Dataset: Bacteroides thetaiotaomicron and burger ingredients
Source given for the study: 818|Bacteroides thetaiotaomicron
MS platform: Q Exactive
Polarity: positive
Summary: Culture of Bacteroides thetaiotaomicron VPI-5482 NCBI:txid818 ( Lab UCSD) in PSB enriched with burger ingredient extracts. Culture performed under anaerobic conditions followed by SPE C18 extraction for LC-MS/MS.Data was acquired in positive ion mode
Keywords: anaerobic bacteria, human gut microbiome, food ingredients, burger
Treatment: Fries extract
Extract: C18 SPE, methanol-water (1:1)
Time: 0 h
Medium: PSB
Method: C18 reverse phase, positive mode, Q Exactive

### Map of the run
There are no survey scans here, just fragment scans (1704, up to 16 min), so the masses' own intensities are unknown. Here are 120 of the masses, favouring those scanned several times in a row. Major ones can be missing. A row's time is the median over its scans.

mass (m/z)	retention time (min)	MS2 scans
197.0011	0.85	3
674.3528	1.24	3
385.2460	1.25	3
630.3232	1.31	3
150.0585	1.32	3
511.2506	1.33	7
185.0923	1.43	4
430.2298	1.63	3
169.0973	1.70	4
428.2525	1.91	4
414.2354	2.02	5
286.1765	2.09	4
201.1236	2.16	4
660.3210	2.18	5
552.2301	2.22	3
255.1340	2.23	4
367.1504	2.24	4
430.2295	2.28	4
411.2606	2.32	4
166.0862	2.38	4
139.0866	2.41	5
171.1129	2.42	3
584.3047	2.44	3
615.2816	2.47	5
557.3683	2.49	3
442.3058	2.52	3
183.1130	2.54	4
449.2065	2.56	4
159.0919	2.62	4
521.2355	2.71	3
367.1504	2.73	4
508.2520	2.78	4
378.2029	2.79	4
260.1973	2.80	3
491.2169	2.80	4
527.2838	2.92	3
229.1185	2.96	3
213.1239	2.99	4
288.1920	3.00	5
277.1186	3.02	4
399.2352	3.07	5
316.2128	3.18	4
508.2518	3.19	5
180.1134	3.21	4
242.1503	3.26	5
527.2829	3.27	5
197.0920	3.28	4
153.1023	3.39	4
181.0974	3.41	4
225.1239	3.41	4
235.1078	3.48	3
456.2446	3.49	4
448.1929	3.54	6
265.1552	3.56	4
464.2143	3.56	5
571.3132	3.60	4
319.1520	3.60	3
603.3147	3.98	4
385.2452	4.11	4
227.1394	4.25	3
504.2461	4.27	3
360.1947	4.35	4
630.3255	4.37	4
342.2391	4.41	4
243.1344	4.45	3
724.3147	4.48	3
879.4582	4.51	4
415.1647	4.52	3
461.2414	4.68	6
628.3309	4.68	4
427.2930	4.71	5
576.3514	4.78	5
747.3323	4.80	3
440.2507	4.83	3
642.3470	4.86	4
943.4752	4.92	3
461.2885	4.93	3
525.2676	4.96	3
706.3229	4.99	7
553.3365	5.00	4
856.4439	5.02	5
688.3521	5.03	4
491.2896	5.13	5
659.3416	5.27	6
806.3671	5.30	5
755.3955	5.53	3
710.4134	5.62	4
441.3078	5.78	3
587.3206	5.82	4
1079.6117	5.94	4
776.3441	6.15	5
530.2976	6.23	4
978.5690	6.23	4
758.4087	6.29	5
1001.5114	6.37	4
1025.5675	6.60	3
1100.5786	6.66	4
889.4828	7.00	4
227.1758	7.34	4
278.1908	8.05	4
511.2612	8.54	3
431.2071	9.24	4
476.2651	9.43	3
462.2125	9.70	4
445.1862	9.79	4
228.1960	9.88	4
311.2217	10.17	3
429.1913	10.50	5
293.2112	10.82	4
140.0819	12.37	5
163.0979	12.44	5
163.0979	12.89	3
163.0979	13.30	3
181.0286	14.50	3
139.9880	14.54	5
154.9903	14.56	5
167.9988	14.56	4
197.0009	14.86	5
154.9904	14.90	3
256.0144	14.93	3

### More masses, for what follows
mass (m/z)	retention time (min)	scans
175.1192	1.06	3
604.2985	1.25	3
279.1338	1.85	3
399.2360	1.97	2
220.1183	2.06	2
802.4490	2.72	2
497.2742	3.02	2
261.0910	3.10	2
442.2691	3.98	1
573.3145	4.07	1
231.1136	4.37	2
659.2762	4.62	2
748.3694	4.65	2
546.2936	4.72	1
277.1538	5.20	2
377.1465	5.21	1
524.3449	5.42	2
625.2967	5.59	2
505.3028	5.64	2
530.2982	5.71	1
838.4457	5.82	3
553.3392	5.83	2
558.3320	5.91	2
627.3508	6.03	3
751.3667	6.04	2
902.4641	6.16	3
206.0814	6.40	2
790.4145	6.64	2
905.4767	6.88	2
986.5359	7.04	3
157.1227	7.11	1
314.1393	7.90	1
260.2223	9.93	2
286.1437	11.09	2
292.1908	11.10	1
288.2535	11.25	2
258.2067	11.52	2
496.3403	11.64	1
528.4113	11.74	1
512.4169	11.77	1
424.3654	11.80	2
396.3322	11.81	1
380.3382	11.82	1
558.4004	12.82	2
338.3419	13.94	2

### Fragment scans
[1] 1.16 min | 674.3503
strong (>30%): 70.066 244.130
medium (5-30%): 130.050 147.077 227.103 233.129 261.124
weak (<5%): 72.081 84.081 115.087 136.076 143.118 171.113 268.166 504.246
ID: Tentatively CC(N)C(=O)NC(C(=O)N1CCCC1C(=O)NC(Cc1ccc(O)cc1)C(=O)N1CCCC1C(=O)NC(CCC(N)=O)C(=O)O)C(C)C or a related isomer (C32H47N7O9, [M+H]+). Likely class: Carboxylic acids and derivatives.
Structure candidates for C32H47N7O9 [M+H]+, most likely first:
  CC(N)C(=O)NC(C(=O)N1CCCC1C(=O)NC(Cc1ccc(O)cc1)C(=O)N1CCCC1C(=O)NC(CCC(N)=O)C(=O)O)C(C)C 0.34
  other 0.66
Fragment ions:
  70.066 C4H8N+
  130.050 C5H8NO3+
  143.118 C7H15N2O+
  147.077 C5H11N2O3+
  227.103 C10H15N2O4+
  233.129 C13H17N2O2+
  244.130 C10H18N3O4+
  261.124 C14H17N2O3+

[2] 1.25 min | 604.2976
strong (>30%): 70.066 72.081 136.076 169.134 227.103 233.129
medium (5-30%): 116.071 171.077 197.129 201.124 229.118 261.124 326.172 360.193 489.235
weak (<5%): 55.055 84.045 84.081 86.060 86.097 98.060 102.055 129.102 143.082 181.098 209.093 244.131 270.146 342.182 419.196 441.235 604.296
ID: Tentatively beta-casochemotide-1, CC(C)C(NC(=O)C1CCCN1C(=O)C(N)Cc1ccc(O)cc1)C(=O)NC(CCC(=O)O)C(=O)N1CCCC1C(=O)O or a related isomer (C29H41N5O9, [M+H]+). Likely class: Polypeptides.
Structure candidates for C29H41N5O9 [M+H]+, most likely first:
  beta-casochemotide-1, CC(C)C(NC(=O)C1CCCN1C(=O)C(N)Cc1ccc(O)cc1)C(=O)NC(CCC(=O)O)C(=O)N1CCCC1C(=O)O 0.45
  other 0.55
Fragment ions:
  70.066 C4H8N+
  72.081 C4H10N+
  98.060 C5H8NO+
  116.071 C5H10NO2+
  136.076 C8H10NO+
  169.134 C9H17N2O+
  171.077 C7H11N2O3+
  197.129 C10H17N2O2+
  201.124 C9H17N2O3+
  227.103 C10H15N2O4+
  229.118 C10H17N2O4+
  233.129 C13H17N2O2+
  261.124 C14H17N2O3+
  270.146 C12H20N3O4+
  326.172 C15H24N3O5+
  342.182 C19H24N3O3+
  360.193 C19H26N3O4+
  489.235 C24H33N4O7+
  604.296 precursor

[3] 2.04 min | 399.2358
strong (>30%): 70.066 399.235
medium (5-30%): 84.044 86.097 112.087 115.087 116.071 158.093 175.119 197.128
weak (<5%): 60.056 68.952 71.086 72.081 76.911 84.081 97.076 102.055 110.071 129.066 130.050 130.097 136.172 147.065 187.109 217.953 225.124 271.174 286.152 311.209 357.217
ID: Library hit: Pyroglutamylisoleucylarginine; C17H30N6O5; [M+H]+; CCC(C)C(NC(=O)C1CCC(=O)N1)C(=O)NC(CCCN=C(N)N)C(=O)O. Regioisomers cannot be ruled out by MS2.
Fragment ions:
  70.066 C4H8N+
  72.081 C4H10N+
  84.044 C4H6NO+
  84.081 C5H10N+
  86.097 C5H12N+
  97.076 C5H9N2+
  110.071 C5H8N3+
  112.087 C5H10N3+
  115.087 C5H11N2O+
  116.071 C5H10NO2+
  129.066 C5H9N2O2+
  130.097 C5H12N3O+
  158.093 C6H12N3O2+
  175.119 C6H15N4O2+
  197.128 C10H17N2O2+
  225.124 C11H17N2O3+
  311.209 C15H27N4O3+ (C2H4N2O2 lost)
  399.235 precursor

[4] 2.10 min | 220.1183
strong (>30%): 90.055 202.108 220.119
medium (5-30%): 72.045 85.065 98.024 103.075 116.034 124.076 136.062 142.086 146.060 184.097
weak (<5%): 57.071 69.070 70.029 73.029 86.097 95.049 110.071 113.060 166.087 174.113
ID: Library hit: pantothenic acid; C9H17NO5; [M+H]+; C(C)(C)(CO)C(O)C(=O)NCCC(=O)O. Compound class: Organic oxygen compounds / Organooxygen compounds.
Fragment ions:
  57.071 C4H9+
  69.070 C5H9+
  70.029 C3H4NO+
  72.045 C3H6NO+
  73.029 C3H5O2+
  85.065 C5H9O+
  86.097 C5H12N+
  90.055 C3H8NO2+
  95.049 C6H7O+
  98.024 C4H4NO2+
  103.075 C5H11O2+ (*C(O)C(C)(C)CO)
  113.060 C6H9O2+
  116.034 C4H6NO3+ (*C(=O)NCCC(=O)O)
  124.076 C7H10NO+
  142.086 C7H12NO2+ (C2H6O3 lost)
  166.087 C9H12NO2+ (3 H2O lost)
  174.113 C8H16NO3+ (CH2O2 lost)
  184.097 C9H14NO3+ (2 H2O lost)
  202.108 C9H16NO4+ (H2O lost)
  220.119 precursor

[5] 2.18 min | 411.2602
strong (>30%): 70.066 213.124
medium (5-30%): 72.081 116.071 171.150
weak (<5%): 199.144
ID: [M+H]+ of C20H34N4O5; probably CC(C)C(N)C(=O)NC(C(=O)N1CCCC1C(=O)N1CCCC1C(=O)O)C(C)C or a near isomer. Likely class: Polypeptides.
Fragment ions:
  70.066 C4H8N+
  72.081 C4H10N+
  116.071 C5H10NO2+
  171.150 C9H19N2O+
  213.124 C10H17N2O3+

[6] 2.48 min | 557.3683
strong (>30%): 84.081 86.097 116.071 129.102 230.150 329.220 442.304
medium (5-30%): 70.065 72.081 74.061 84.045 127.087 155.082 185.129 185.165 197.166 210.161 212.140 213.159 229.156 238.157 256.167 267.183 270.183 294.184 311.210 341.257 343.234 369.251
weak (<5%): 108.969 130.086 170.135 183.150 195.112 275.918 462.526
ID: Tentatively CCC(C)C(NC(=O)C(NC(=O)C(CCCCN)NC(=O)C(N)C(C)O)C(C)C)C(=O)N1CCCC1C(=O)O or a related isomer (C26H48N6O7, [M+H]+).
Structure candidates for C26H48N6O7 [M+H]+, most likely first:
  CCC(C)C(NC(=O)C(NC(=O)C(CCCCN)NC(=O)C(N)C(C)O)C(C)C)C(=O)N1CCCC1C(=O)O 0.14
  other 0.86
Fragment ions:
  70.065 C4H8N+
  72.081 C4H10N+
  74.061 C3H8NO+
  84.045 C4H6NO+
  84.081 C5H10N+
  86.097 C5H12N+
  116.071 C5H10NO2+
  127.087 C6H11N2O+
  129.102 C6H13N2O+
  130.086 C6H12NO2+
  155.082 C7H11N2O2+
  183.150 C10H19N2O+
  185.129 C9H17N2O2+
  185.165 C10H21N2O+
  195.112 C10H15N2O2+
  197.166 C11H21N2O+
  210.161 C11H20N3O+
  212.140 C10H18N3O2+
  213.159 C11H21N2O2+
  230.150 C10H20N3O3+
  267.183 C13H23N4O2+
  311.210 C17H29NO4+•
  329.220 C15H29N4O4+
  343.234 C16H31N4O4+
  369.251 C18H33N4O4+
  442.304 C21H40N5O5+

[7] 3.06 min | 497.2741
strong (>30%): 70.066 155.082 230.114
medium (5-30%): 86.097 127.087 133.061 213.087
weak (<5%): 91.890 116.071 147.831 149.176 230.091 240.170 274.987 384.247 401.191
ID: Tentatively CCC(C)C(NC(=O)C1CCCN1C(=O)CN)C(=O)N1CCCC1C(=O)NC(CC(N)=O)C(=O)O or a related isomer (C22H36N6O7, [M+H]+). Likely class: Polypeptides.
Structure candidates for C22H36N6O7 [M+H]+, most likely first:
  CCC(C)C(NC(=O)C1CCCN1C(=O)CN)C(=O)N1CCCC1C(=O)NC(CC(N)=O)C(=O)O 0.20
  CC(C)CC(NC(=O)C1CCCN1C(=O)CN)C(=O)N1CCCC1C(=O)NC(CC(N)=O)C(=O)O (in silico) 0.06
  other 0.74
Fragment ions:
  70.066 C4H8N+
  86.097 C5H12N+
  127.087 C6H11N2O+
  133.061 C4H9N2O3+
  155.082 C7H11N2O2+
  213.087 C9H13N2O4+
  230.114 C9H16N3O4+

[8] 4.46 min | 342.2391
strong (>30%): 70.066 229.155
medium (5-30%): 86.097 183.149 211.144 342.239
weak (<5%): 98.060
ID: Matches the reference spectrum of diprotin A. Formula C17H31N3O4, ion [M+H]+, structure CCC(C)C(N)C(=O)N1CCCC1C(=O)NC(C(=O)O)C(C)CC. No standard was run, so an isomer is possible. Belongs to Carboxylic acids and derivatives.
Fragment ions:
  70.066 C4H8N+
  86.097 C5H12N+
  98.060 C5H8NO+
  183.149 C10H19N2O+
  211.144 C11H19N2O2+
  229.155 C11H21N2O3+
  342.239 precursor

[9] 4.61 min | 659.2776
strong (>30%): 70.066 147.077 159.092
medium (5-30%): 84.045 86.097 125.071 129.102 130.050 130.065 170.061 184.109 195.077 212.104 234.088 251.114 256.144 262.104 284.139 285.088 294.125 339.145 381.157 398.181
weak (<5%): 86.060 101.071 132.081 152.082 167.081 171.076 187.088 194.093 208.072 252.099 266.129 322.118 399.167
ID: [M+H]+ of C29H38N8O10; probably NC(=O)CCC(NC(=O)C(CC(=O)O)NC(=O)C(Cc1c[nH]c2ccccc12)NC(=O)C1CCCN1C(=O)C(N)CC(N)=O)C(=O)O or a near isomer. Likely class: Polypeptides.
Fragment ions:
  70.066 C4H8N+
  84.045 C4H6NO+
  86.097 C5H12N+
  125.071 C6H9N2O+
  129.102 C6H13N2O+
  130.050 C5H8NO3+
  130.065 C9H8N+
  147.077 C5H11N2O3+
  159.092 C10H11N2+
  167.081 C8H11N2O2+
  170.061 C11H8NO+
  171.076 C7H11N2O3+
  184.109 C8H14N3O2+
  194.093 C9H12N3O2+
  195.077 C9H11N2O3+
  212.104 C9H14N3O3+
  234.088 C11H12N3O3+
  251.114 C11H15N4O3+
  256.144 C15H18N3O+
  284.139 C16H18N3O2+
  322.118 C18H16N3O3+
  381.157 C20H21N4O4+
  398.181 C19H28NO8+

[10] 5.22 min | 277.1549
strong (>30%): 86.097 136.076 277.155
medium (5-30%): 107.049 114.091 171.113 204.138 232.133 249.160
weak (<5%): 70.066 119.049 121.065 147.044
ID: Cyclo(Tyr-Leu), C15H20N2O3, [M+H]+, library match (level 2). SMILES CC(C)CC1NC(=O)C(Cc2ccc(O)cc2)NC1=O A positional isomer or stereoisomer could give the same spectrum. Compound class: Carboxylic acids and derivatives.
Fragment ions:
  86.097 C5H12N+
  107.049 C7H7O+
  114.091 C6H12NO+
  119.049 C8H7O+
  121.065 C8H9O+
  136.076 C8H10NO+
  147.044 C9H7O2+
  171.113 C8H15N2O2+
  204.138 C13H18NO+ (C2H3NO2 lost)
  232.133 C14H18NO2+ (CH3NO lost)
  249.160 C14H21N2O2+ (CO lost)
  277.155 precursor

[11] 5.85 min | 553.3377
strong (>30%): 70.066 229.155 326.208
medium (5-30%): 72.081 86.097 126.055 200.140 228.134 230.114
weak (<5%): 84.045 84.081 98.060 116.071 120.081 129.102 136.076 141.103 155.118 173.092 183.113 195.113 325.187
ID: Tentatively CCC(C)C(NC(=O)C(N)CC(N)=O)C(=O)N1CCCC1C(=O)N1CCCC1C(=O)NC(CC(C)C)C(=O)O or a related isomer (C26H44N6O7, [M+H]+). Likely class: Polypeptides. This scan alone may not settle the call.
Structure candidates for C26H44N6O7 [M+H]+, most likely first:
  CCC(C)C(NC(=O)C(N)CC(N)=O)C(=O)N1CCCC1C(=O)N1CCCC1C(=O)NC(CC(C)C)C(=O)O 0.28
  CCC(C)C(NC(=O)C1CCCN1C(=O)C1CCCN1C(=O)C(NC(=O)C(N)CC(N)=O)C(C)CC)C(=O)O (in silico) 0.08
  other 0.64
Fragment ions:
  70.066 C4H8N+
  72.081 C4H10N+
  86.097 C5H12N+
  98.060 C5H8NO+
  126.055 C6H8NO2+
  200.140 C9H18N3O2+
  228.134 C10H18N3O3+
  229.155 C11H21N2O3+
  230.114 C9H16N3O4+
  326.208 C16H28N3O4+

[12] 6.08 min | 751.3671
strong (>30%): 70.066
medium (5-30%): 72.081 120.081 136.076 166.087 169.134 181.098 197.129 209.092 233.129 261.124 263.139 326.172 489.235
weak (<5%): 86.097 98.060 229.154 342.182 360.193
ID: Tentatively CC(C)C(NC(=O)C1CCCN1C(=O)C(N)Cc1ccc(O)cc1)C(=O)NC(CCC(=O)O)C(=O)N1CCCC1C(=O)NC(Cc1ccccc1)C(=O)O or a related isomer (C38H50N6O10, [M+H]+).
Fragment ions:
  70.066 C4H8N+
  72.081 C4H10N+
  120.081 C8H10N+
  136.076 C8H10NO+
  166.087 C9H12NO2+
  169.134 C9H17N2O+
  181.098 C9H13N2O2+
  197.129 C10H17N2O2+
  209.092 C10H13N2O3+
  233.129 C13H17N2O2+
  261.124 C14H17N2O3+
  263.139 C14H19N2O3+
  326.172 C15H24N3O5+
  489.235 C24H33N4O7+

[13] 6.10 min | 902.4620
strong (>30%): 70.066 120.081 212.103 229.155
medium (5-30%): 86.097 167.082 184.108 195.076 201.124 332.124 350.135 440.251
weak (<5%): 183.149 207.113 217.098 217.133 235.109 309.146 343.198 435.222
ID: Tentatively CCC(C)C(NC(=O)C1CCCN1C(=O)C(CC(N)=O)NC(=O)C1CCCN1C(=O)C(NC(=O)C(CC(=O)O)NC(=O)C(CO)NC(=O)C(N)Cc1ccccc1)C(C)CC)C(=O)O or a related isomer (C42H63N9O13, [M+H]+).
Structure candidates for C42H63N9O13 [M+H]+, most likely first:
  CCC(C)C(NC(=O)C1CCCN1C(=O)C(CC(N)=O)NC(=O)C1CCCN1C(=O)C(NC(=O)C(CC(=O)O)NC(=O)C(CO)NC(=O)C(N)Cc1ccccc1)C(C)CC)C(=O)O 0.28
  CCC(C)C(NC(=O)C(CC(=O)O)NC(=O)C(CO)NC(=O)C(N)Cc1ccccc1)C(=O)N1CCCC1C(=O)NC(CC(N)=O)C(=O)N1CCCC1C(=O)NC(CC(C)C)C(=O)O (in silico) 0.03
  other 0.69
Fragment ions:
  70.066 C4H8N+
  86.097 C5H12N+
  120.081 C8H10N+
  167.082 C8H11N2O2+
  184.108 C8H14N3O2+
  195.076 C9H11N2O3+
  201.124 C9H17N2O3+
  212.103 C9H14N3O3+
  217.098 C12H13N2O2+
  229.155 C11H21N2O3+
  332.124 C16H18N3O5+

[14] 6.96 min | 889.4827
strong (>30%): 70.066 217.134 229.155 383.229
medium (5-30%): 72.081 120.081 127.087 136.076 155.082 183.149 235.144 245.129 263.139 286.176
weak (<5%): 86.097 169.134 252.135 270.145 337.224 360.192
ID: Tentatively CCC(C)C(NC(=O)C1CCCN1C(=O)CNC(=O)C1CCCN1C(=O)C(Cc1ccccc1)NC(=O)C1CCCN1C(=O)C(Cc1ccc(O)cc1)NC(=O)C(N)C(C)C)C(=O)O or a related isomer (C46H64N8O10, [M+H]+). Likely class: Carboxylic acids and derivatives.
Structure candidates for C46H64N8O10 [M+H]+, most likely first:
  CCC(C)C(NC(=O)C1CCCN1C(=O)CNC(=O)C1CCCN1C(=O)C(Cc1ccccc1)NC(=O)C1CCCN1C(=O)C(Cc1ccc(O)cc1)NC(=O)C(N)C(C)C)C(=O)O 0.23
  CCC(C)C(NC(=O)C1CCCN1C(=O)CNC(=O)C1CCCN1C(=O)C(Cc1ccccc1)NC(=O)C1CCCN1C(=O)C(NC(=O)C(N)Cc1ccc(O)cc1)C(C)C)C(=O)O (in silico) 0.03
  other 0.74
Fragment ions:
  70.066 C4H8N+
  72.081 C4H10N+
  120.081 C8H10N+
  127.087 C6H11N2O+
  136.076 C8H10NO+
  155.082 C7H11N2O2+
  183.149 C10H19N2O+
  217.134 C13H17N2O+
  229.155 C11H21N2O3+
  235.144 C13H19N2O2+
  245.129 C14H17N2O2+
  263.139 C14H19N2O3+
  286.176 C13H24N3O4+

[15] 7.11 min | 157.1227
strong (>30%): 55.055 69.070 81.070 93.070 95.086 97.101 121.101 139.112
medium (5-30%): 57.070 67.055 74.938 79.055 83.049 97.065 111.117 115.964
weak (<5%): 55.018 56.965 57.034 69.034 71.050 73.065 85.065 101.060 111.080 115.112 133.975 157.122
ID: Tentatively Delta-nonalactone, CCCCC1CCCC(=O)O1 or a related isomer (C9H16O2, [M+H]+). Likely class: Lactones.
Structure candidates for C9H16O2 [M+H]+, most likely first:
  Delta-nonalactone, CCCCC1CCCC(=O)O1 0.26
  -Nonanolactone, CCCCCC1CCC(=O)O1 0.14
  3-Methyl-4-octanolide, CCCCC1OC(=O)CC1C 0.05
  4-Hydroxynonenal, CCCCCC(O)C=CC=O 0.03
  other 0.52
Fragment ions:
  55.055 C4H7+
  57.070 C4H9+
  67.055 C5H7+ (C4H10O2 lost)
  69.070 C5H9+ (C4H8O2 lost)
  79.055 C6H7+
  81.070 C6H9+ (C3H8O2 lost)
  83.049 C5H7O+ (C4H10O lost)
  93.070 C7H9+
  95.086 C7H11+ (C2H6O2 lost)
  97.065 C6H9O+ (C3H8O lost)
  97.101 C7H13+ (C2H4O2 lost)
  111.117 C8H15+ (CH2O2 lost)
  121.101 C9H13+ (2 H2O lost)
  139.112 C9H15O+ (H2O lost)
  157.122 precursor

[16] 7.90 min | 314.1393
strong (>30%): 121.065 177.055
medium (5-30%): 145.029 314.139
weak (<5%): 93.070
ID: Level 2: feruloyltyramine | C18H19NO4 | [M+H]+ | COc1cc(C=CC(=O)NCCc2ccc(O)cc2)ccc1O.
Fragment ions:
  93.070 C7H9+
  121.065 C8H9O+ (*CCc1ccc(O)cc1)
  145.029 C9H5O2+
  177.055 C10H9O3+ feruloyl acylium
  314.139 precursor

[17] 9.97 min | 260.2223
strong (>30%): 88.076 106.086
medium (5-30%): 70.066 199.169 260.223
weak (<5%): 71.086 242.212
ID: Likely N,N-bis(2-hydroxyethyl)decanamide, CCCCCCCCCC(=O)N(CCO)CCO (C14H29NO3, [M+H]+).
Structure candidates for C14H29NO3 [M+H]+, most likely first:
  N,N-bis(2-hydroxyethyl)decanamide, CCCCCCCCCC(=O)N(CCO)CCO 0.77
  other 0.23
Fragment ions:
  70.066 C4H8N+
  88.076 C4H10NO+
  106.086 C4H12NO2+ (*N(CCO)CCO)
  199.169 C12H23O2+ (C2H7NO lost)
  260.223 precursor

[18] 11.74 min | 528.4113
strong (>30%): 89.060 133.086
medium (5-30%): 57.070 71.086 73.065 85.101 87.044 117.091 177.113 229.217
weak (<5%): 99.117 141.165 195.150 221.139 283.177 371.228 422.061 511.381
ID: [M+NH4]+ of C26H54O9; probably CCCCCCCCCCOCCOCCOCCOCCOCCOCCOCCOCCO or a near isomer. Likely class: Organooxygen compounds.
Fragment ions:
  57.070 C4H9+
  71.086 C5H11+
  73.065 C4H9O+
  85.101 C6H13+
  87.044 C4H7O2+
  89.060 C4H9O2+
  99.117 C7H15+
  117.091 C6H13O2+
  133.086 C6H13O3+
  177.113 C8H17O4+
  229.217 C14H29O2+

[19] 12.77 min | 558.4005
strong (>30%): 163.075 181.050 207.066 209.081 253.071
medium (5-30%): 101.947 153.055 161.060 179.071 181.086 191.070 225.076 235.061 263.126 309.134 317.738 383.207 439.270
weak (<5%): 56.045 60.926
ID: Tentatively tetrapentyl cyclohexane-1,2,4,5-tetracarboxylate, CCCCCOC(=O)C1CC(C(=O)OCCCCC)C(C(=O)OCCCCC)CC1C(=O)OCCCCC or a related isomer (C30H52O8, [M+NH4]+).
Fragment ions:
  153.055 C8H9O3+
  161.060 C10H9O2+
  163.075 C10H11O2+
  179.071 C10H11O3+
  181.050 C9H9O4+
  181.086 C10H13O3+
  191.070 C11H11O3+
  207.066 C11H11O4+
  209.081 C11H13O4+
  225.076 C11H13O5+
  235.061 C12H11O5+
  253.071 C12H13O6+

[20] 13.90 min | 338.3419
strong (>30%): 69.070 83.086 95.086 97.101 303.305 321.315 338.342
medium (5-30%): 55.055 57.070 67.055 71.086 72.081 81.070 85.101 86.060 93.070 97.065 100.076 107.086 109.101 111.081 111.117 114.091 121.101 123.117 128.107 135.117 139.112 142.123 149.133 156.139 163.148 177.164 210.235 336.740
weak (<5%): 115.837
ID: C22H43NO, seen as [M+H]+: FA 22:1 amide.
Fragment ions:
  55.055 C4H7+
  57.070 C4H9+
  67.055 C5H7+
  69.070 C5H9+
  71.086 C5H11+
  81.070 C6H9+
  83.086 C6H11+
  85.101 C6H13+
  86.060 C4H8NO+
  93.070 C7H9+
  95.086 C7H11+
  97.065 C6H9O+
  97.101 C7H13+
  100.076 C5H10NO+
  107.086 C8H11+
  109.101 C8H13+
  111.081 C7H11O+
  111.117 C8H15+
  114.091 C6H12NO+
  121.101 C9H13+
  123.117 C9H15+
  128.107 C7H14NO+
  135.117 C10H15+
  139.112 C9H15O+
  142.123 C8H16NO+
  149.133 C11H17+
  156.139 C9H18NO+
  163.148 C12H19+
  177.164 C13H21+
  303.305 C22H39+ (H2O + NH3 lost)
  321.315 C22H41O+ (NH3 lost)
  338.342 precursor

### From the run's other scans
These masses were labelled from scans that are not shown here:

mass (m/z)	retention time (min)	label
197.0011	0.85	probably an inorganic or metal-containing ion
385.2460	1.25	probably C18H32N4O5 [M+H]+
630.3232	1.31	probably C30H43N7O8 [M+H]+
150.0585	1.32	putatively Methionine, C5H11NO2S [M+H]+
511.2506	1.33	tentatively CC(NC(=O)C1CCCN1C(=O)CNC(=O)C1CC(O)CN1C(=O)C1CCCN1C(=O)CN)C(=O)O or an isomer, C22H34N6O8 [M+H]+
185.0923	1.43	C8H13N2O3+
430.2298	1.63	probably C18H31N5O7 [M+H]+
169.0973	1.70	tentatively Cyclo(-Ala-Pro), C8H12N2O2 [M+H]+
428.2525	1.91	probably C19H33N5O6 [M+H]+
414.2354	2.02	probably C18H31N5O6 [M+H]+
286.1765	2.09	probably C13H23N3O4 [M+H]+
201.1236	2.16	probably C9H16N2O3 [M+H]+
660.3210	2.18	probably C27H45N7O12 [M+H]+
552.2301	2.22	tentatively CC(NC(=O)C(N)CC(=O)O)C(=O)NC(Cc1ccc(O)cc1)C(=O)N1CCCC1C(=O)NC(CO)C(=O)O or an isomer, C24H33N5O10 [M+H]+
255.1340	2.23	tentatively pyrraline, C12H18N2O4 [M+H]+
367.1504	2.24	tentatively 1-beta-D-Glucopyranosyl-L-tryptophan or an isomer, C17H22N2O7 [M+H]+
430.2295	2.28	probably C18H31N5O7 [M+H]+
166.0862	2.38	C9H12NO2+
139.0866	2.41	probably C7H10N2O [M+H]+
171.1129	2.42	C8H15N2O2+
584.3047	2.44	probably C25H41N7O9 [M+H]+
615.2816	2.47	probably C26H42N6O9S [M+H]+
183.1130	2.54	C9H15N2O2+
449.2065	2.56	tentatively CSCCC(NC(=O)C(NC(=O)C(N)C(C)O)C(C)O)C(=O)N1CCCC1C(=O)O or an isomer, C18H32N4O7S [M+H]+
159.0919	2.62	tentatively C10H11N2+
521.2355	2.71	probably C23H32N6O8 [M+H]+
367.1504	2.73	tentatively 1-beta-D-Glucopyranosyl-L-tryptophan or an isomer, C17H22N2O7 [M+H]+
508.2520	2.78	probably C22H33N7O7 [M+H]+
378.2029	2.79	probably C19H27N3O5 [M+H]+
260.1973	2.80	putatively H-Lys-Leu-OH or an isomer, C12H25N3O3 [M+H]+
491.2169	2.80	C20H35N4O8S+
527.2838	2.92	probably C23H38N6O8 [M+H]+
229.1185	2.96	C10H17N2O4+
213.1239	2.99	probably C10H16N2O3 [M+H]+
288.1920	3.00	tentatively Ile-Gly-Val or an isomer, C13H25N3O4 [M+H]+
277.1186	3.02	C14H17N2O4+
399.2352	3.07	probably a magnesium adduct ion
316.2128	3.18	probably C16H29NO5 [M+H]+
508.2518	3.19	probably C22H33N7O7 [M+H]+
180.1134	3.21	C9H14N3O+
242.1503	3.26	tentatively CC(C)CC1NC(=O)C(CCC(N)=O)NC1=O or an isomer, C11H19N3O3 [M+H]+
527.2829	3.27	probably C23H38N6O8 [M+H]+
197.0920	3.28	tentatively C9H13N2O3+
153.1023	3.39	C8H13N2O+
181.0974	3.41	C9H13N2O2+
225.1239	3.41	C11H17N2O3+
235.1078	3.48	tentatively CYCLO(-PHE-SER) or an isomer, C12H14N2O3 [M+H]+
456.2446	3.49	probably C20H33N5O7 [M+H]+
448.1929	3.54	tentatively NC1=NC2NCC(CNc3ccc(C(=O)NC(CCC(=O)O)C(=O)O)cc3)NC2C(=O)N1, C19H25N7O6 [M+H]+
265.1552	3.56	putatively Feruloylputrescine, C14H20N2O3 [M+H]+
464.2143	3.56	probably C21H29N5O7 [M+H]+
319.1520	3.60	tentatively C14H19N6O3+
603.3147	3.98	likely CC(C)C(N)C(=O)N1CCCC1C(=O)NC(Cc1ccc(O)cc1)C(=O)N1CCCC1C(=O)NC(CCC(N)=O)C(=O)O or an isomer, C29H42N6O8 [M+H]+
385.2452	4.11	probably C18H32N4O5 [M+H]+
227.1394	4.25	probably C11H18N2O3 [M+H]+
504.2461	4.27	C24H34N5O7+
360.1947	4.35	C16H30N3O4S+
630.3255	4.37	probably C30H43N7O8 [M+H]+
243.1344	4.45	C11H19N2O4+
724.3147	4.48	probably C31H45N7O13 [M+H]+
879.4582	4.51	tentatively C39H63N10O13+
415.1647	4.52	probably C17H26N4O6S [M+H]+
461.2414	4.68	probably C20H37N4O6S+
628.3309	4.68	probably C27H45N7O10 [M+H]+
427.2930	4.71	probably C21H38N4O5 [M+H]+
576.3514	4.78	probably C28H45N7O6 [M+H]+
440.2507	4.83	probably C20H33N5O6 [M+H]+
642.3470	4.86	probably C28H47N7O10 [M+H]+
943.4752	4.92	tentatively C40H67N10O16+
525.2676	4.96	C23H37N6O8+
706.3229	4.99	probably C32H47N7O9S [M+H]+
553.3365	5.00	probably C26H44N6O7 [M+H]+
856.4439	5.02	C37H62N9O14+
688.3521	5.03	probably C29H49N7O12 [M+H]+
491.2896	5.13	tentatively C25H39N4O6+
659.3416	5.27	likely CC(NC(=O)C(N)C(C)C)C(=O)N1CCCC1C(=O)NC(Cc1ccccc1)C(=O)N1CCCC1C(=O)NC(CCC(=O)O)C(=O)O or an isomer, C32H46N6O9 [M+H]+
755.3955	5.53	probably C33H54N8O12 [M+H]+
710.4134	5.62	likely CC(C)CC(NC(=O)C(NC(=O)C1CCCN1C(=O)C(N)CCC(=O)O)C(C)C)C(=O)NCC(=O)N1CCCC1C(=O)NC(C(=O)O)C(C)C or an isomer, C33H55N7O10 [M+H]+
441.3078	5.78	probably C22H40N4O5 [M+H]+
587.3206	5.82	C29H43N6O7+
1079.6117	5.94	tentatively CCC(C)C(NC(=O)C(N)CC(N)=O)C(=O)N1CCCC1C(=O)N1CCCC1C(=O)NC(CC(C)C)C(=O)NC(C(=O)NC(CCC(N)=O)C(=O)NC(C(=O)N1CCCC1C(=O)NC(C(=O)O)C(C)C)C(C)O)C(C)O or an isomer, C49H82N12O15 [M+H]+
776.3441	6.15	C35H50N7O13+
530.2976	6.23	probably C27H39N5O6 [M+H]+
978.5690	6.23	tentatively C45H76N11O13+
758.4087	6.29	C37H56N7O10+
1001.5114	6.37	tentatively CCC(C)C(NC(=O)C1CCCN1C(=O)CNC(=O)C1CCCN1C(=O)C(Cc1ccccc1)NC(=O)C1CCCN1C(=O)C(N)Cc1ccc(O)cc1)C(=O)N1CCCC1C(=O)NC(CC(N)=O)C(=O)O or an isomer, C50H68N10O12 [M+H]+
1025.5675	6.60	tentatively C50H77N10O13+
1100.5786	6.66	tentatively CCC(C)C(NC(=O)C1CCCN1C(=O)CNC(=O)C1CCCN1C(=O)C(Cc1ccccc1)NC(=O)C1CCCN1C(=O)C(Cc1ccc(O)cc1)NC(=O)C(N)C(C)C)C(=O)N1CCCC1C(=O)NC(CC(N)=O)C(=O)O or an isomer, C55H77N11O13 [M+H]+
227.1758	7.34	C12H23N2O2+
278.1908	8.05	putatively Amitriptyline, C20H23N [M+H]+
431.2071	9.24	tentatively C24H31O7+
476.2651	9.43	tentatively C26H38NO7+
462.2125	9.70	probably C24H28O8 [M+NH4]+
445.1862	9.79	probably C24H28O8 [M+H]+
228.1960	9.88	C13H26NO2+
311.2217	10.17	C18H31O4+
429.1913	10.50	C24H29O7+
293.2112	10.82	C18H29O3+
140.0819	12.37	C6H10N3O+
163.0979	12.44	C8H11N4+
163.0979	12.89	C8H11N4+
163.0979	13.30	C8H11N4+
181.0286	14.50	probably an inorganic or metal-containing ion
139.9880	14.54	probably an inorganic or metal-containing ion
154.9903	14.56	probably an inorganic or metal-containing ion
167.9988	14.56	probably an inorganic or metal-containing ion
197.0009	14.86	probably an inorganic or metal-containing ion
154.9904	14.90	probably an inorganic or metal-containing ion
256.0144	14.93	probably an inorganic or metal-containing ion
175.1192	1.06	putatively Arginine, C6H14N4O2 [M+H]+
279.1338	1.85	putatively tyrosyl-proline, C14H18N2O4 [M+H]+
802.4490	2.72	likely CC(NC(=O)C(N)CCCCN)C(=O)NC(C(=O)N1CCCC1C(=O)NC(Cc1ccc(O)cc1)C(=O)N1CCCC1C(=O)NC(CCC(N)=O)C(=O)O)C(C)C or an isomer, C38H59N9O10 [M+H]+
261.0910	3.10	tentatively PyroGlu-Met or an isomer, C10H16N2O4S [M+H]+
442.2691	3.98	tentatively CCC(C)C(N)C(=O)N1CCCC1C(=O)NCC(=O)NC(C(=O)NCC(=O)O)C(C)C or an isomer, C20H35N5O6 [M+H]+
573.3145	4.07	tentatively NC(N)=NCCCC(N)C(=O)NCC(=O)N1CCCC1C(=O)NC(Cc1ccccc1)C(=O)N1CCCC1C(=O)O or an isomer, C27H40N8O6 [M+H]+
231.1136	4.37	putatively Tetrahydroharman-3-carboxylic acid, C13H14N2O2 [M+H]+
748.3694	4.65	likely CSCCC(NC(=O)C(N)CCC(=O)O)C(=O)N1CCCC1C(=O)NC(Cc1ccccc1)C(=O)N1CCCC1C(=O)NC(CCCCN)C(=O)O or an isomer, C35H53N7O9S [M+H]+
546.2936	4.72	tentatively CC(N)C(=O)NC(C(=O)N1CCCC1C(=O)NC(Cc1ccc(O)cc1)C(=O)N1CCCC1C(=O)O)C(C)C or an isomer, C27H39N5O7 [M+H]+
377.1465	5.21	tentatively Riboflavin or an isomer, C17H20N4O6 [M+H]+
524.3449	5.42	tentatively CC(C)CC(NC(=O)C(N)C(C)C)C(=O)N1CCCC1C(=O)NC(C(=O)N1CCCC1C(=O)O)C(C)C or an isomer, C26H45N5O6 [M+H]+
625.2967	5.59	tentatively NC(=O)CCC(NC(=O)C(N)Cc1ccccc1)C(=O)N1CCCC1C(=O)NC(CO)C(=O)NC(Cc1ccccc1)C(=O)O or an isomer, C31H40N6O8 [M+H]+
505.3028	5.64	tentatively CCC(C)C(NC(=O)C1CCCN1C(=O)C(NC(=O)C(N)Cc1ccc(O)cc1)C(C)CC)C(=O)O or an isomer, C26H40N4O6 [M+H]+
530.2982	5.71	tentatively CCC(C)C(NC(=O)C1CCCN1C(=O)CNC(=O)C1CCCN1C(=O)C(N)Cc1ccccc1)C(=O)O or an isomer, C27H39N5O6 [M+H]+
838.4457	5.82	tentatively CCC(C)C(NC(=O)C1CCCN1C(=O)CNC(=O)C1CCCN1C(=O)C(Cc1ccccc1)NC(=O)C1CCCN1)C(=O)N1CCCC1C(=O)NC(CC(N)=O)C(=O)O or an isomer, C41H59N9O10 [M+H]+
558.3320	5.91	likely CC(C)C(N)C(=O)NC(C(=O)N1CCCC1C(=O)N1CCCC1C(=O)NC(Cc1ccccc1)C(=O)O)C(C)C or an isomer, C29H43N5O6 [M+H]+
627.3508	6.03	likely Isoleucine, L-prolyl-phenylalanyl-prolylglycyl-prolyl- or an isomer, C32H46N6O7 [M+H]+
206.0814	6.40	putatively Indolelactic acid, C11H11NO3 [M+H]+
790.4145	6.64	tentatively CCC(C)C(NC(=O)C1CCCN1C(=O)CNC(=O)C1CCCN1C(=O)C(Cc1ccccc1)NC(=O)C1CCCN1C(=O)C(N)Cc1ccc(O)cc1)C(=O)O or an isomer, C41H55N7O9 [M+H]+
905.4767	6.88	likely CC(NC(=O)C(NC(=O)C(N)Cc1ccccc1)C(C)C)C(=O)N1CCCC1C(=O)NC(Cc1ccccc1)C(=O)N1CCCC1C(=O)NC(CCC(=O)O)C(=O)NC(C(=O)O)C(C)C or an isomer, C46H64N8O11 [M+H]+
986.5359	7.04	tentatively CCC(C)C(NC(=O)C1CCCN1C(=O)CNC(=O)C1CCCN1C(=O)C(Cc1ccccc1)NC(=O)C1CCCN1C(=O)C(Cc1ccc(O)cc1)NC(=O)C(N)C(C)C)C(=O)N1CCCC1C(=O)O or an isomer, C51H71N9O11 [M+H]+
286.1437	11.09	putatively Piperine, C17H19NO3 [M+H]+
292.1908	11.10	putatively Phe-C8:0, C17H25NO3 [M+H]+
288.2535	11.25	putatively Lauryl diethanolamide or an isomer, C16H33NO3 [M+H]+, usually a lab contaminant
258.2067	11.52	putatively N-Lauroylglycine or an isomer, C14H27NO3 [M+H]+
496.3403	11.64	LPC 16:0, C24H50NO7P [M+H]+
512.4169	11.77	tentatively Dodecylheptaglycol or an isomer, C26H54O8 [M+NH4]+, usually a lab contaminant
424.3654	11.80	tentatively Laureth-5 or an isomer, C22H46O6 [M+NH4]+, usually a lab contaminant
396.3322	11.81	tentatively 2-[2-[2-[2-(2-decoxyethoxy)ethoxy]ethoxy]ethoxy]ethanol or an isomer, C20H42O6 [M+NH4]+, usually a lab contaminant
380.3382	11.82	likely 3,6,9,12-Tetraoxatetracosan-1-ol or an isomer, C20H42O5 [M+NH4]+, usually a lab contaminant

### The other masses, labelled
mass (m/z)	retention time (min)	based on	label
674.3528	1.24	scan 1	tentatively CC(N)C(=O)NC(C(=O)N1CCCC1C(=O)NC(Cc1ccc(O)cc1)C(=O)N1CCCC1C(=O)NC(CCC(N)=O)C(=O)O)C(C)C or an isomer, C32H47N7O9 [M+H]+
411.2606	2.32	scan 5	likely CC(C)C(N)C(=O)NC(C(=O)N1CCCC1C(=O)N1CCCC1C(=O)O)C(C)C or an isomer, C20H34N4O5 [M+H]+
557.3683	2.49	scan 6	tentatively CCC(C)C(NC(=O)C(NC(=O)C(CCCCN)NC(=O)C(N)C(C)O)C(C)C)C(=O)N1CCCC1C(=O)O or an isomer, C26H48N6O7 [M+H]+
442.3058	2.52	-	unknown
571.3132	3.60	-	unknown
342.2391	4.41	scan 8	putatively diprotin A or an isomer, C17H31N3O4 [M+H]+
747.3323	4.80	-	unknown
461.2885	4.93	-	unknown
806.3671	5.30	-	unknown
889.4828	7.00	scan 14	tentatively CCC(C)C(NC(=O)C1CCCN1C(=O)CNC(=O)C1CCCN1C(=O)C(Cc1ccccc1)NC(=O)C1CCCN1C(=O)C(Cc1ccc(O)cc1)NC(=O)C(N)C(C)C)C(=O)O or an isomer, C46H64N8O10 [M+H]+
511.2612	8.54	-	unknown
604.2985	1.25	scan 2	tentatively beta-casochemotide-1 or an isomer, C29H41N5O9 [M+H]+
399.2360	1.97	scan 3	putatively Pyroglutamylisoleucylarginine or an isomer, C17H30N6O5 [M+H]+
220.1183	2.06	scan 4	putatively pantothenic acid, C9H17NO5 [M+H]+
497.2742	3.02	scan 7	tentatively CCC(C)C(NC(=O)C1CCCN1C(=O)CN)C(=O)N1CCCC1C(=O)NC(CC(N)=O)C(=O)O or an isomer, C22H36N6O7 [M+H]+
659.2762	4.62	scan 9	likely NC(=O)CCC(NC(=O)C(CC(=O)O)NC(=O)C(Cc1c[nH]c2ccccc12)NC(=O)C1CCCN1C(=O)C(N)CC(N)=O)C(=O)O or an isomer, C29H38N8O10 [M+H]+
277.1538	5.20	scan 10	putatively Cyclo(Tyr-Leu) or an isomer, C15H20N2O3 [M+H]+
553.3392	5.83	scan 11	tentatively CCC(C)C(NC(=O)C(N)CC(N)=O)C(=O)N1CCCC1C(=O)N1CCCC1C(=O)NC(CC(C)C)C(=O)O or an isomer, C26H44N6O7 [M+H]+
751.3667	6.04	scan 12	tentatively CC(C)C(NC(=O)C1CCCN1C(=O)C(N)Cc1ccc(O)cc1)C(=O)NC(CCC(=O)O)C(=O)N1CCCC1C(=O)NC(Cc1ccccc1)C(=O)O or an isomer, C38H50N6O10 [M+H]+
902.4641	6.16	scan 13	tentatively CCC(C)C(NC(=O)C1CCCN1C(=O)C(CC(N)=O)NC(=O)C1CCCN1C(=O)C(NC(=O)C(CC(=O)O)NC(=O)C(CO)NC(=O)C(N)Cc1ccccc1)C(C)CC)C(=O)O or an isomer, C42H63N9O13 [M+H]+
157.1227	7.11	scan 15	tentatively Delta-nonalactone or an isomer, C9H16O2 [M+H]+
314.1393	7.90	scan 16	putatively feruloyltyramine, C18H19NO4 [M+H]+
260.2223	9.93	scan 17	likely N,N-bis(2-hydroxyethyl)decanamide, C14H29NO3 [M+H]+, usually a lab contaminant
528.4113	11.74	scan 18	likely CCCCCCCCCCOCCOCCOCCOCCOCCOCCOCCOCCO or an isomer, C26H54O9 [M+NH4]+, usually a lab contaminant
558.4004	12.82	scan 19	tentatively tetrapentyl cyclohexane-1,2,4,5-tetracarboxylate or an isomer, C30H52O8 [M+NH4]+, usually a lab contaminant
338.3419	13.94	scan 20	putatively FA 22:1 amide, C22H43NO [M+H]+, usually a lab contaminant

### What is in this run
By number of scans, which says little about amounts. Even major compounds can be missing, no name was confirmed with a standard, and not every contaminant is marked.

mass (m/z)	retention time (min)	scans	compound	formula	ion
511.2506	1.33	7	tentatively CC(NC(=O)C1CCCN1C(=O)CNC(=O)C1CC(O)CN1C(=O)C1CCCN1C(=O)CN)C(=O)O or an isomer	C22H34N6O8	[M+H]+
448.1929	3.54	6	tentatively NC1=NC2NCC(CNc3ccc(C(=O)NC(CCC(=O)O)C(=O)O)cc3)NC2C(=O)N1	C19H25N7O6	[M+H]+
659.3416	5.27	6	likely CC(NC(=O)C(N)C(C)C)C(=O)N1CCCC1C(=O)NC(Cc1ccccc1)C(=O)N1CCCC1C(=O)NC(CCC(=O)O)C(=O)O or an isomer	C32H46N6O9	[M+H]+
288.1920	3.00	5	tentatively Ile-Gly-Val or an isomer	C13H25N3O4	[M+H]+
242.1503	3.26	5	tentatively CC(C)CC1NC(=O)C(CCC(N)=O)NC1=O or an isomer	C11H19N3O3	[M+H]+
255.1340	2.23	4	tentatively pyrraline	C12H18N2O4	[M+H]+
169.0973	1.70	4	tentatively Cyclo(-Ala-Pro)	C8H12N2O2	[M+H]+
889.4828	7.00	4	tentatively CCC(C)C(NC(=O)C1CCCN1C(=O)CNC(=O)C1CCCN1C(=O)C(Cc1ccccc1)NC(=O)C1CCCN1C(=O)C(Cc1ccc(O)cc1)NC(=O)C(N)C(C)C)C(=O)O or an isomer	C46H64N8O10	[M+H]+
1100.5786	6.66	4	tentatively CCC(C)C(NC(=O)C1CCCN1C(=O)CNC(=O)C1CCCN1C(=O)C(Cc1ccccc1)NC(=O)C1CCCN1C(=O)C(Cc1ccc(O)cc1)NC(=O)C(N)C(C)C)C(=O)N1CCCC1C(=O)NC(CC(N)=O)C(=O)O or an isomer	C55H77N11O13	[M+H]+
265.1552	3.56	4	putatively Feruloylputrescine	C14H20N2O3	[M+H]+
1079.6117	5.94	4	tentatively CCC(C)C(NC(=O)C(N)CC(N)=O)C(=O)N1CCCC1C(=O)N1CCCC1C(=O)NC(CC(C)C)C(=O)NC(C(=O)NC(CCC(N)=O)C(=O)NC(C(=O)N1CCCC1C(=O)NC(C(=O)O)C(C)C)C(C)O)C(C)O or an isomer	C49H82N12O15	[M+H]+
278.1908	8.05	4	putatively Amitriptyline	C20H23N	[M+H]+
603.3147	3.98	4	likely CC(C)C(N)C(=O)N1CCCC1C(=O)NC(Cc1ccc(O)cc1)C(=O)N1CCCC1C(=O)NC(CCC(N)=O)C(=O)O or an isomer	C29H42N6O8	[M+H]+
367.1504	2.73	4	tentatively 1-beta-D-Glucopyranosyl-L-tryptophan or an isomer	C17H22N2O7	[M+H]+
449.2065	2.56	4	tentatively CSCCC(NC(=O)C(NC(=O)C(N)C(C)O)C(C)O)C(=O)N1CCCC1C(=O)O or an isomer	C18H32N4O7S	[M+H]+
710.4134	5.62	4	likely CC(C)CC(NC(=O)C(NC(=O)C1CCCN1C(=O)C(N)CCC(=O)O)C(C)C)C(=O)NCC(=O)N1CCCC1C(=O)NC(C(=O)O)C(C)C or an isomer	C33H55N7O10	[M+H]+
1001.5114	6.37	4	tentatively CCC(C)C(NC(=O)C1CCCN1C(=O)CNC(=O)C1CCCN1C(=O)C(Cc1ccccc1)NC(=O)C1CCCN1C(=O)C(N)Cc1ccc(O)cc1)C(=O)N1CCCC1C(=O)NC(CC(N)=O)C(=O)O or an isomer	C50H68N10O12	[M+H]+
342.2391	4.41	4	putatively diprotin A or an isomer	C17H31N3O4	[M+H]+
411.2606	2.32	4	likely CC(C)C(N)C(=O)NC(C(=O)N1CCCC1C(=O)N1CCCC1C(=O)O)C(C)C or an isomer	C20H34N4O5	[M+H]+
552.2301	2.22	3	tentatively CC(NC(=O)C(N)CC(=O)O)C(=O)NC(Cc1ccc(O)cc1)C(=O)N1CCCC1C(=O)NC(CO)C(=O)O or an isomer	C24H33N5O10	[M+H]+
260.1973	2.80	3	putatively H-Lys-Leu-OH or an isomer	C12H25N3O3	[M+H]+
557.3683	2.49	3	tentatively CCC(C)C(NC(=O)C(NC(=O)C(CCCCN)NC(=O)C(N)C(C)O)C(C)C)C(=O)N1CCCC1C(=O)O or an isomer	C26H48N6O7	[M+H]+
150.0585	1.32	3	putatively Methionine	C5H11NO2S	[M+H]+
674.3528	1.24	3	tentatively CC(N)C(=O)NC(C(=O)N1CCCC1C(=O)NC(Cc1ccc(O)cc1)C(=O)N1CCCC1C(=O)NC(CCC(N)=O)C(=O)O)C(C)C or an isomer	C32H47N7O9	[M+H]+
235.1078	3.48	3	tentatively CYCLO(-PHE-SER) or an isomer	C12H14N2O3	[M+H]+
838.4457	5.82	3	tentatively CCC(C)C(NC(=O)C1CCCN1C(=O)CNC(=O)C1CCCN1C(=O)C(Cc1ccccc1)NC(=O)C1CCCN1)C(=O)N1CCCC1C(=O)NC(CC(N)=O)C(=O)O or an isomer	C41H59N9O10	[M+H]+
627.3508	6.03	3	likely Isoleucine, L-prolyl-phenylalanyl-prolylglycyl-prolyl- or an isomer	C32H46N6O7	[M+H]+
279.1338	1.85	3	putatively tyrosyl-proline	C14H18N2O4	[M+H]+
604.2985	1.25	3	tentatively beta-casochemotide-1 or an isomer	C29H41N5O9	[M+H]+
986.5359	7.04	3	tentatively CCC(C)C(NC(=O)C1CCCN1C(=O)CNC(=O)C1CCCN1C(=O)C(Cc1ccccc1)NC(=O)C1CCCN1C(=O)C(Cc1ccc(O)cc1)NC(=O)C(N)C(C)C)C(=O)N1CCCC1C(=O)O or an isomer	C51H71N9O11	[M+H]+
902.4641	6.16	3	tentatively CCC(C)C(NC(=O)C1CCCN1C(=O)C(CC(N)=O)NC(=O)C1CCCN1C(=O)C(NC(=O)C(CC(=O)O)NC(=O)C(CO)NC(=O)C(N)Cc1ccccc1)C(C)CC)C(=O)O or an isomer	C42H63N9O13	[M+H]+
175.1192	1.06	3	putatively Arginine	C6H14N4O2	[M+H]+
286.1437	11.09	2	putatively Piperine	C17H19NO3	[M+H]+
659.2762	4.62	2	likely NC(=O)CCC(NC(=O)C(CC(=O)O)NC(=O)C(Cc1c[nH]c2ccccc12)NC(=O)C1CCCN1C(=O)C(N)CC(N)=O)C(=O)O or an isomer	C29H38N8O10	[M+H]+
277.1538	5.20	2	putatively Cyclo(Tyr-Leu) or an isomer	C15H20N2O3	[M+H]+
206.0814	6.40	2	putatively Indolelactic acid	C11H11NO3	[M+H]+
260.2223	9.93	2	likely N,N-bis(2-hydroxyethyl)decanamide, usually a lab contaminant	C14H29NO3	[M+H]+
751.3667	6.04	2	tentatively CC(C)C(NC(=O)C1CCCN1C(=O)C(N)Cc1ccc(O)cc1)C(=O)NC(CCC(=O)O)C(=O)N1CCCC1C(=O)NC(Cc1ccccc1)C(=O)O or an isomer	C38H50N6O10	[M+H]+
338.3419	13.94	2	putatively FA 22:1 amide, usually a lab contaminant	C22H43NO	[M+H]+
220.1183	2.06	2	putatively pantothenic acid	C9H17NO5	[M+H]+
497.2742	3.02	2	tentatively CCC(C)C(NC(=O)C1CCCN1C(=O)CN)C(=O)N1CCCC1C(=O)NC(CC(N)=O)C(=O)O or an isomer	C22H36N6O7	[M+H]+
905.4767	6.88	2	likely CC(NC(=O)C(NC(=O)C(N)Cc1ccccc1)C(C)C)C(=O)N1CCCC1C(=O)NC(Cc1ccccc1)C(=O)N1CCCC1C(=O)NC(CCC(=O)O)C(=O)NC(C(=O)O)C(C)C or an isomer	C46H64N8O11	[M+H]+
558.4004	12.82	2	tentatively tetrapentyl cyclohexane-1,2,4,5-tetracarboxylate or an isomer, usually a lab contaminant	C30H52O8	[M+NH4]+
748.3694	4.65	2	likely CSCCC(NC(=O)C(N)CCC(=O)O)C(=O)N1CCCC1C(=O)NC(Cc1ccccc1)C(=O)N1CCCC1C(=O)NC(CCCCN)C(=O)O or an isomer	C35H53N7O9S	[M+H]+
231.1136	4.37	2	putatively Tetrahydroharman-3-carboxylic acid	C13H14N2O2	[M+H]+
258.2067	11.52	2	putatively N-Lauroylglycine or an isomer	C14H27NO3	[M+H]+
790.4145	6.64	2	tentatively CCC(C)C(NC(=O)C1CCCN1C(=O)CNC(=O)C1CCCN1C(=O)C(Cc1ccccc1)NC(=O)C1CCCN1C(=O)C(N)Cc1ccc(O)cc1)C(=O)O or an isomer	C41H55N7O9	[M+H]+
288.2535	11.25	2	putatively Lauryl diethanolamide or an isomer, usually a lab contaminant	C16H33NO3	[M+H]+
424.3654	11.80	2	tentatively Laureth-5 or an isomer, usually a lab contaminant	C22H46O6	[M+NH4]+
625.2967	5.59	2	tentatively NC(=O)CCC(NC(=O)C(N)Cc1ccccc1)C(=O)N1CCCC1C(=O)NC(CO)C(=O)NC(Cc1ccccc1)C(=O)O or an isomer	C31H40N6O8	[M+H]+
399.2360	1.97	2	putatively Pyroglutamylisoleucylarginine or an isomer	C17H30N6O5	[M+H]+
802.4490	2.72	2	likely CC(NC(=O)C(N)CCCCN)C(=O)NC(C(=O)N1CCCC1C(=O)NC(Cc1ccc(O)cc1)C(=O)N1CCCC1C(=O)NC(CCC(N)=O)C(=O)O)C(C)C or an isomer	C38H59N9O10	[M+H]+
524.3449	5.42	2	tentatively CC(C)CC(NC(=O)C(N)C(C)C)C(=O)N1CCCC1C(=O)NC(C(=O)N1CCCC1C(=O)O)C(C)C or an isomer	C26H45N5O6	[M+H]+
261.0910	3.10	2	tentatively PyroGlu-Met or an isomer	C10H16N2O4S	[M+H]+
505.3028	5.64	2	tentatively CCC(C)C(NC(=O)C1CCCN1C(=O)C(NC(=O)C(N)Cc1ccc(O)cc1)C(C)CC)C(=O)O or an isomer	C26H40N4O6	[M+H]+
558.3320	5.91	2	likely CC(C)C(N)C(=O)NC(C(=O)N1CCCC1C(=O)N1CCCC1C(=O)NC(Cc1ccccc1)C(=O)O)C(C)C or an isomer	C29H43N5O6	[M+H]+
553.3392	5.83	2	tentatively CCC(C)C(NC(=O)C(N)CC(N)=O)C(=O)N1CCCC1C(=O)N1CCCC1C(=O)NC(CC(C)C)C(=O)O or an isomer	C26H44N6O7	[M+H]+
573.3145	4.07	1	tentatively NC(N)=NCCCC(N)C(=O)NCC(=O)N1CCCC1C(=O)NC(Cc1ccccc1)C(=O)N1CCCC1C(=O)O or an isomer	C27H40N8O6	[M+H]+
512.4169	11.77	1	tentatively Dodecylheptaglycol or an isomer, usually a lab contaminant	C26H54O8	[M+NH4]+
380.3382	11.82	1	likely 3,6,9,12-Tetraoxatetracosan-1-ol or an isomer, usually a lab contaminant	C20H42O5	[M+NH4]+
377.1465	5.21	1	tentatively Riboflavin or an isomer	C17H20N4O6	[M+H]+
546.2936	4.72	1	tentatively CC(N)C(=O)NC(C(=O)N1CCCC1C(=O)NC(Cc1ccc(O)cc1)C(=O)N1CCCC1C(=O)O)C(C)C or an isomer	C27H39N5O7	[M+H]+
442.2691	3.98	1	tentatively CCC(C)C(N)C(=O)N1CCCC1C(=O)NCC(=O)NC(C(=O)NCC(=O)O)C(C)C or an isomer	C20H35N5O6	[M+H]+
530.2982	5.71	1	tentatively CCC(C)C(NC(=O)C1CCCN1C(=O)CNC(=O)C1CCCN1C(=O)C(N)Cc1ccccc1)C(=O)O or an isomer	C27H39N5O6	[M+H]+
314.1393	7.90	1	putatively feruloyltyramine	C18H19NO4	[M+H]+
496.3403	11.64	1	LPC 16:0	C24H50NO7P	[M+H]+
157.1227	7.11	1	tentatively Delta-nonalactone or an isomer	C9H16O2	[M+H]+
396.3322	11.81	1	tentatively 2-[2-[2-[2-(2-decoxyethoxy)ethoxy]ethoxy]ethoxy]ethanol or an isomer, usually a lab contaminant	C20H42O6	[M+NH4]+
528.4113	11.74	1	likely CCCCCCCCCCOCCOCCOCCOCCOCCOCCOCCOCCO or an isomer, usually a lab contaminant	C26H54O9	[M+NH4]+
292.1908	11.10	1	putatively Phe-C8:0	C17H25NO3	[M+H]+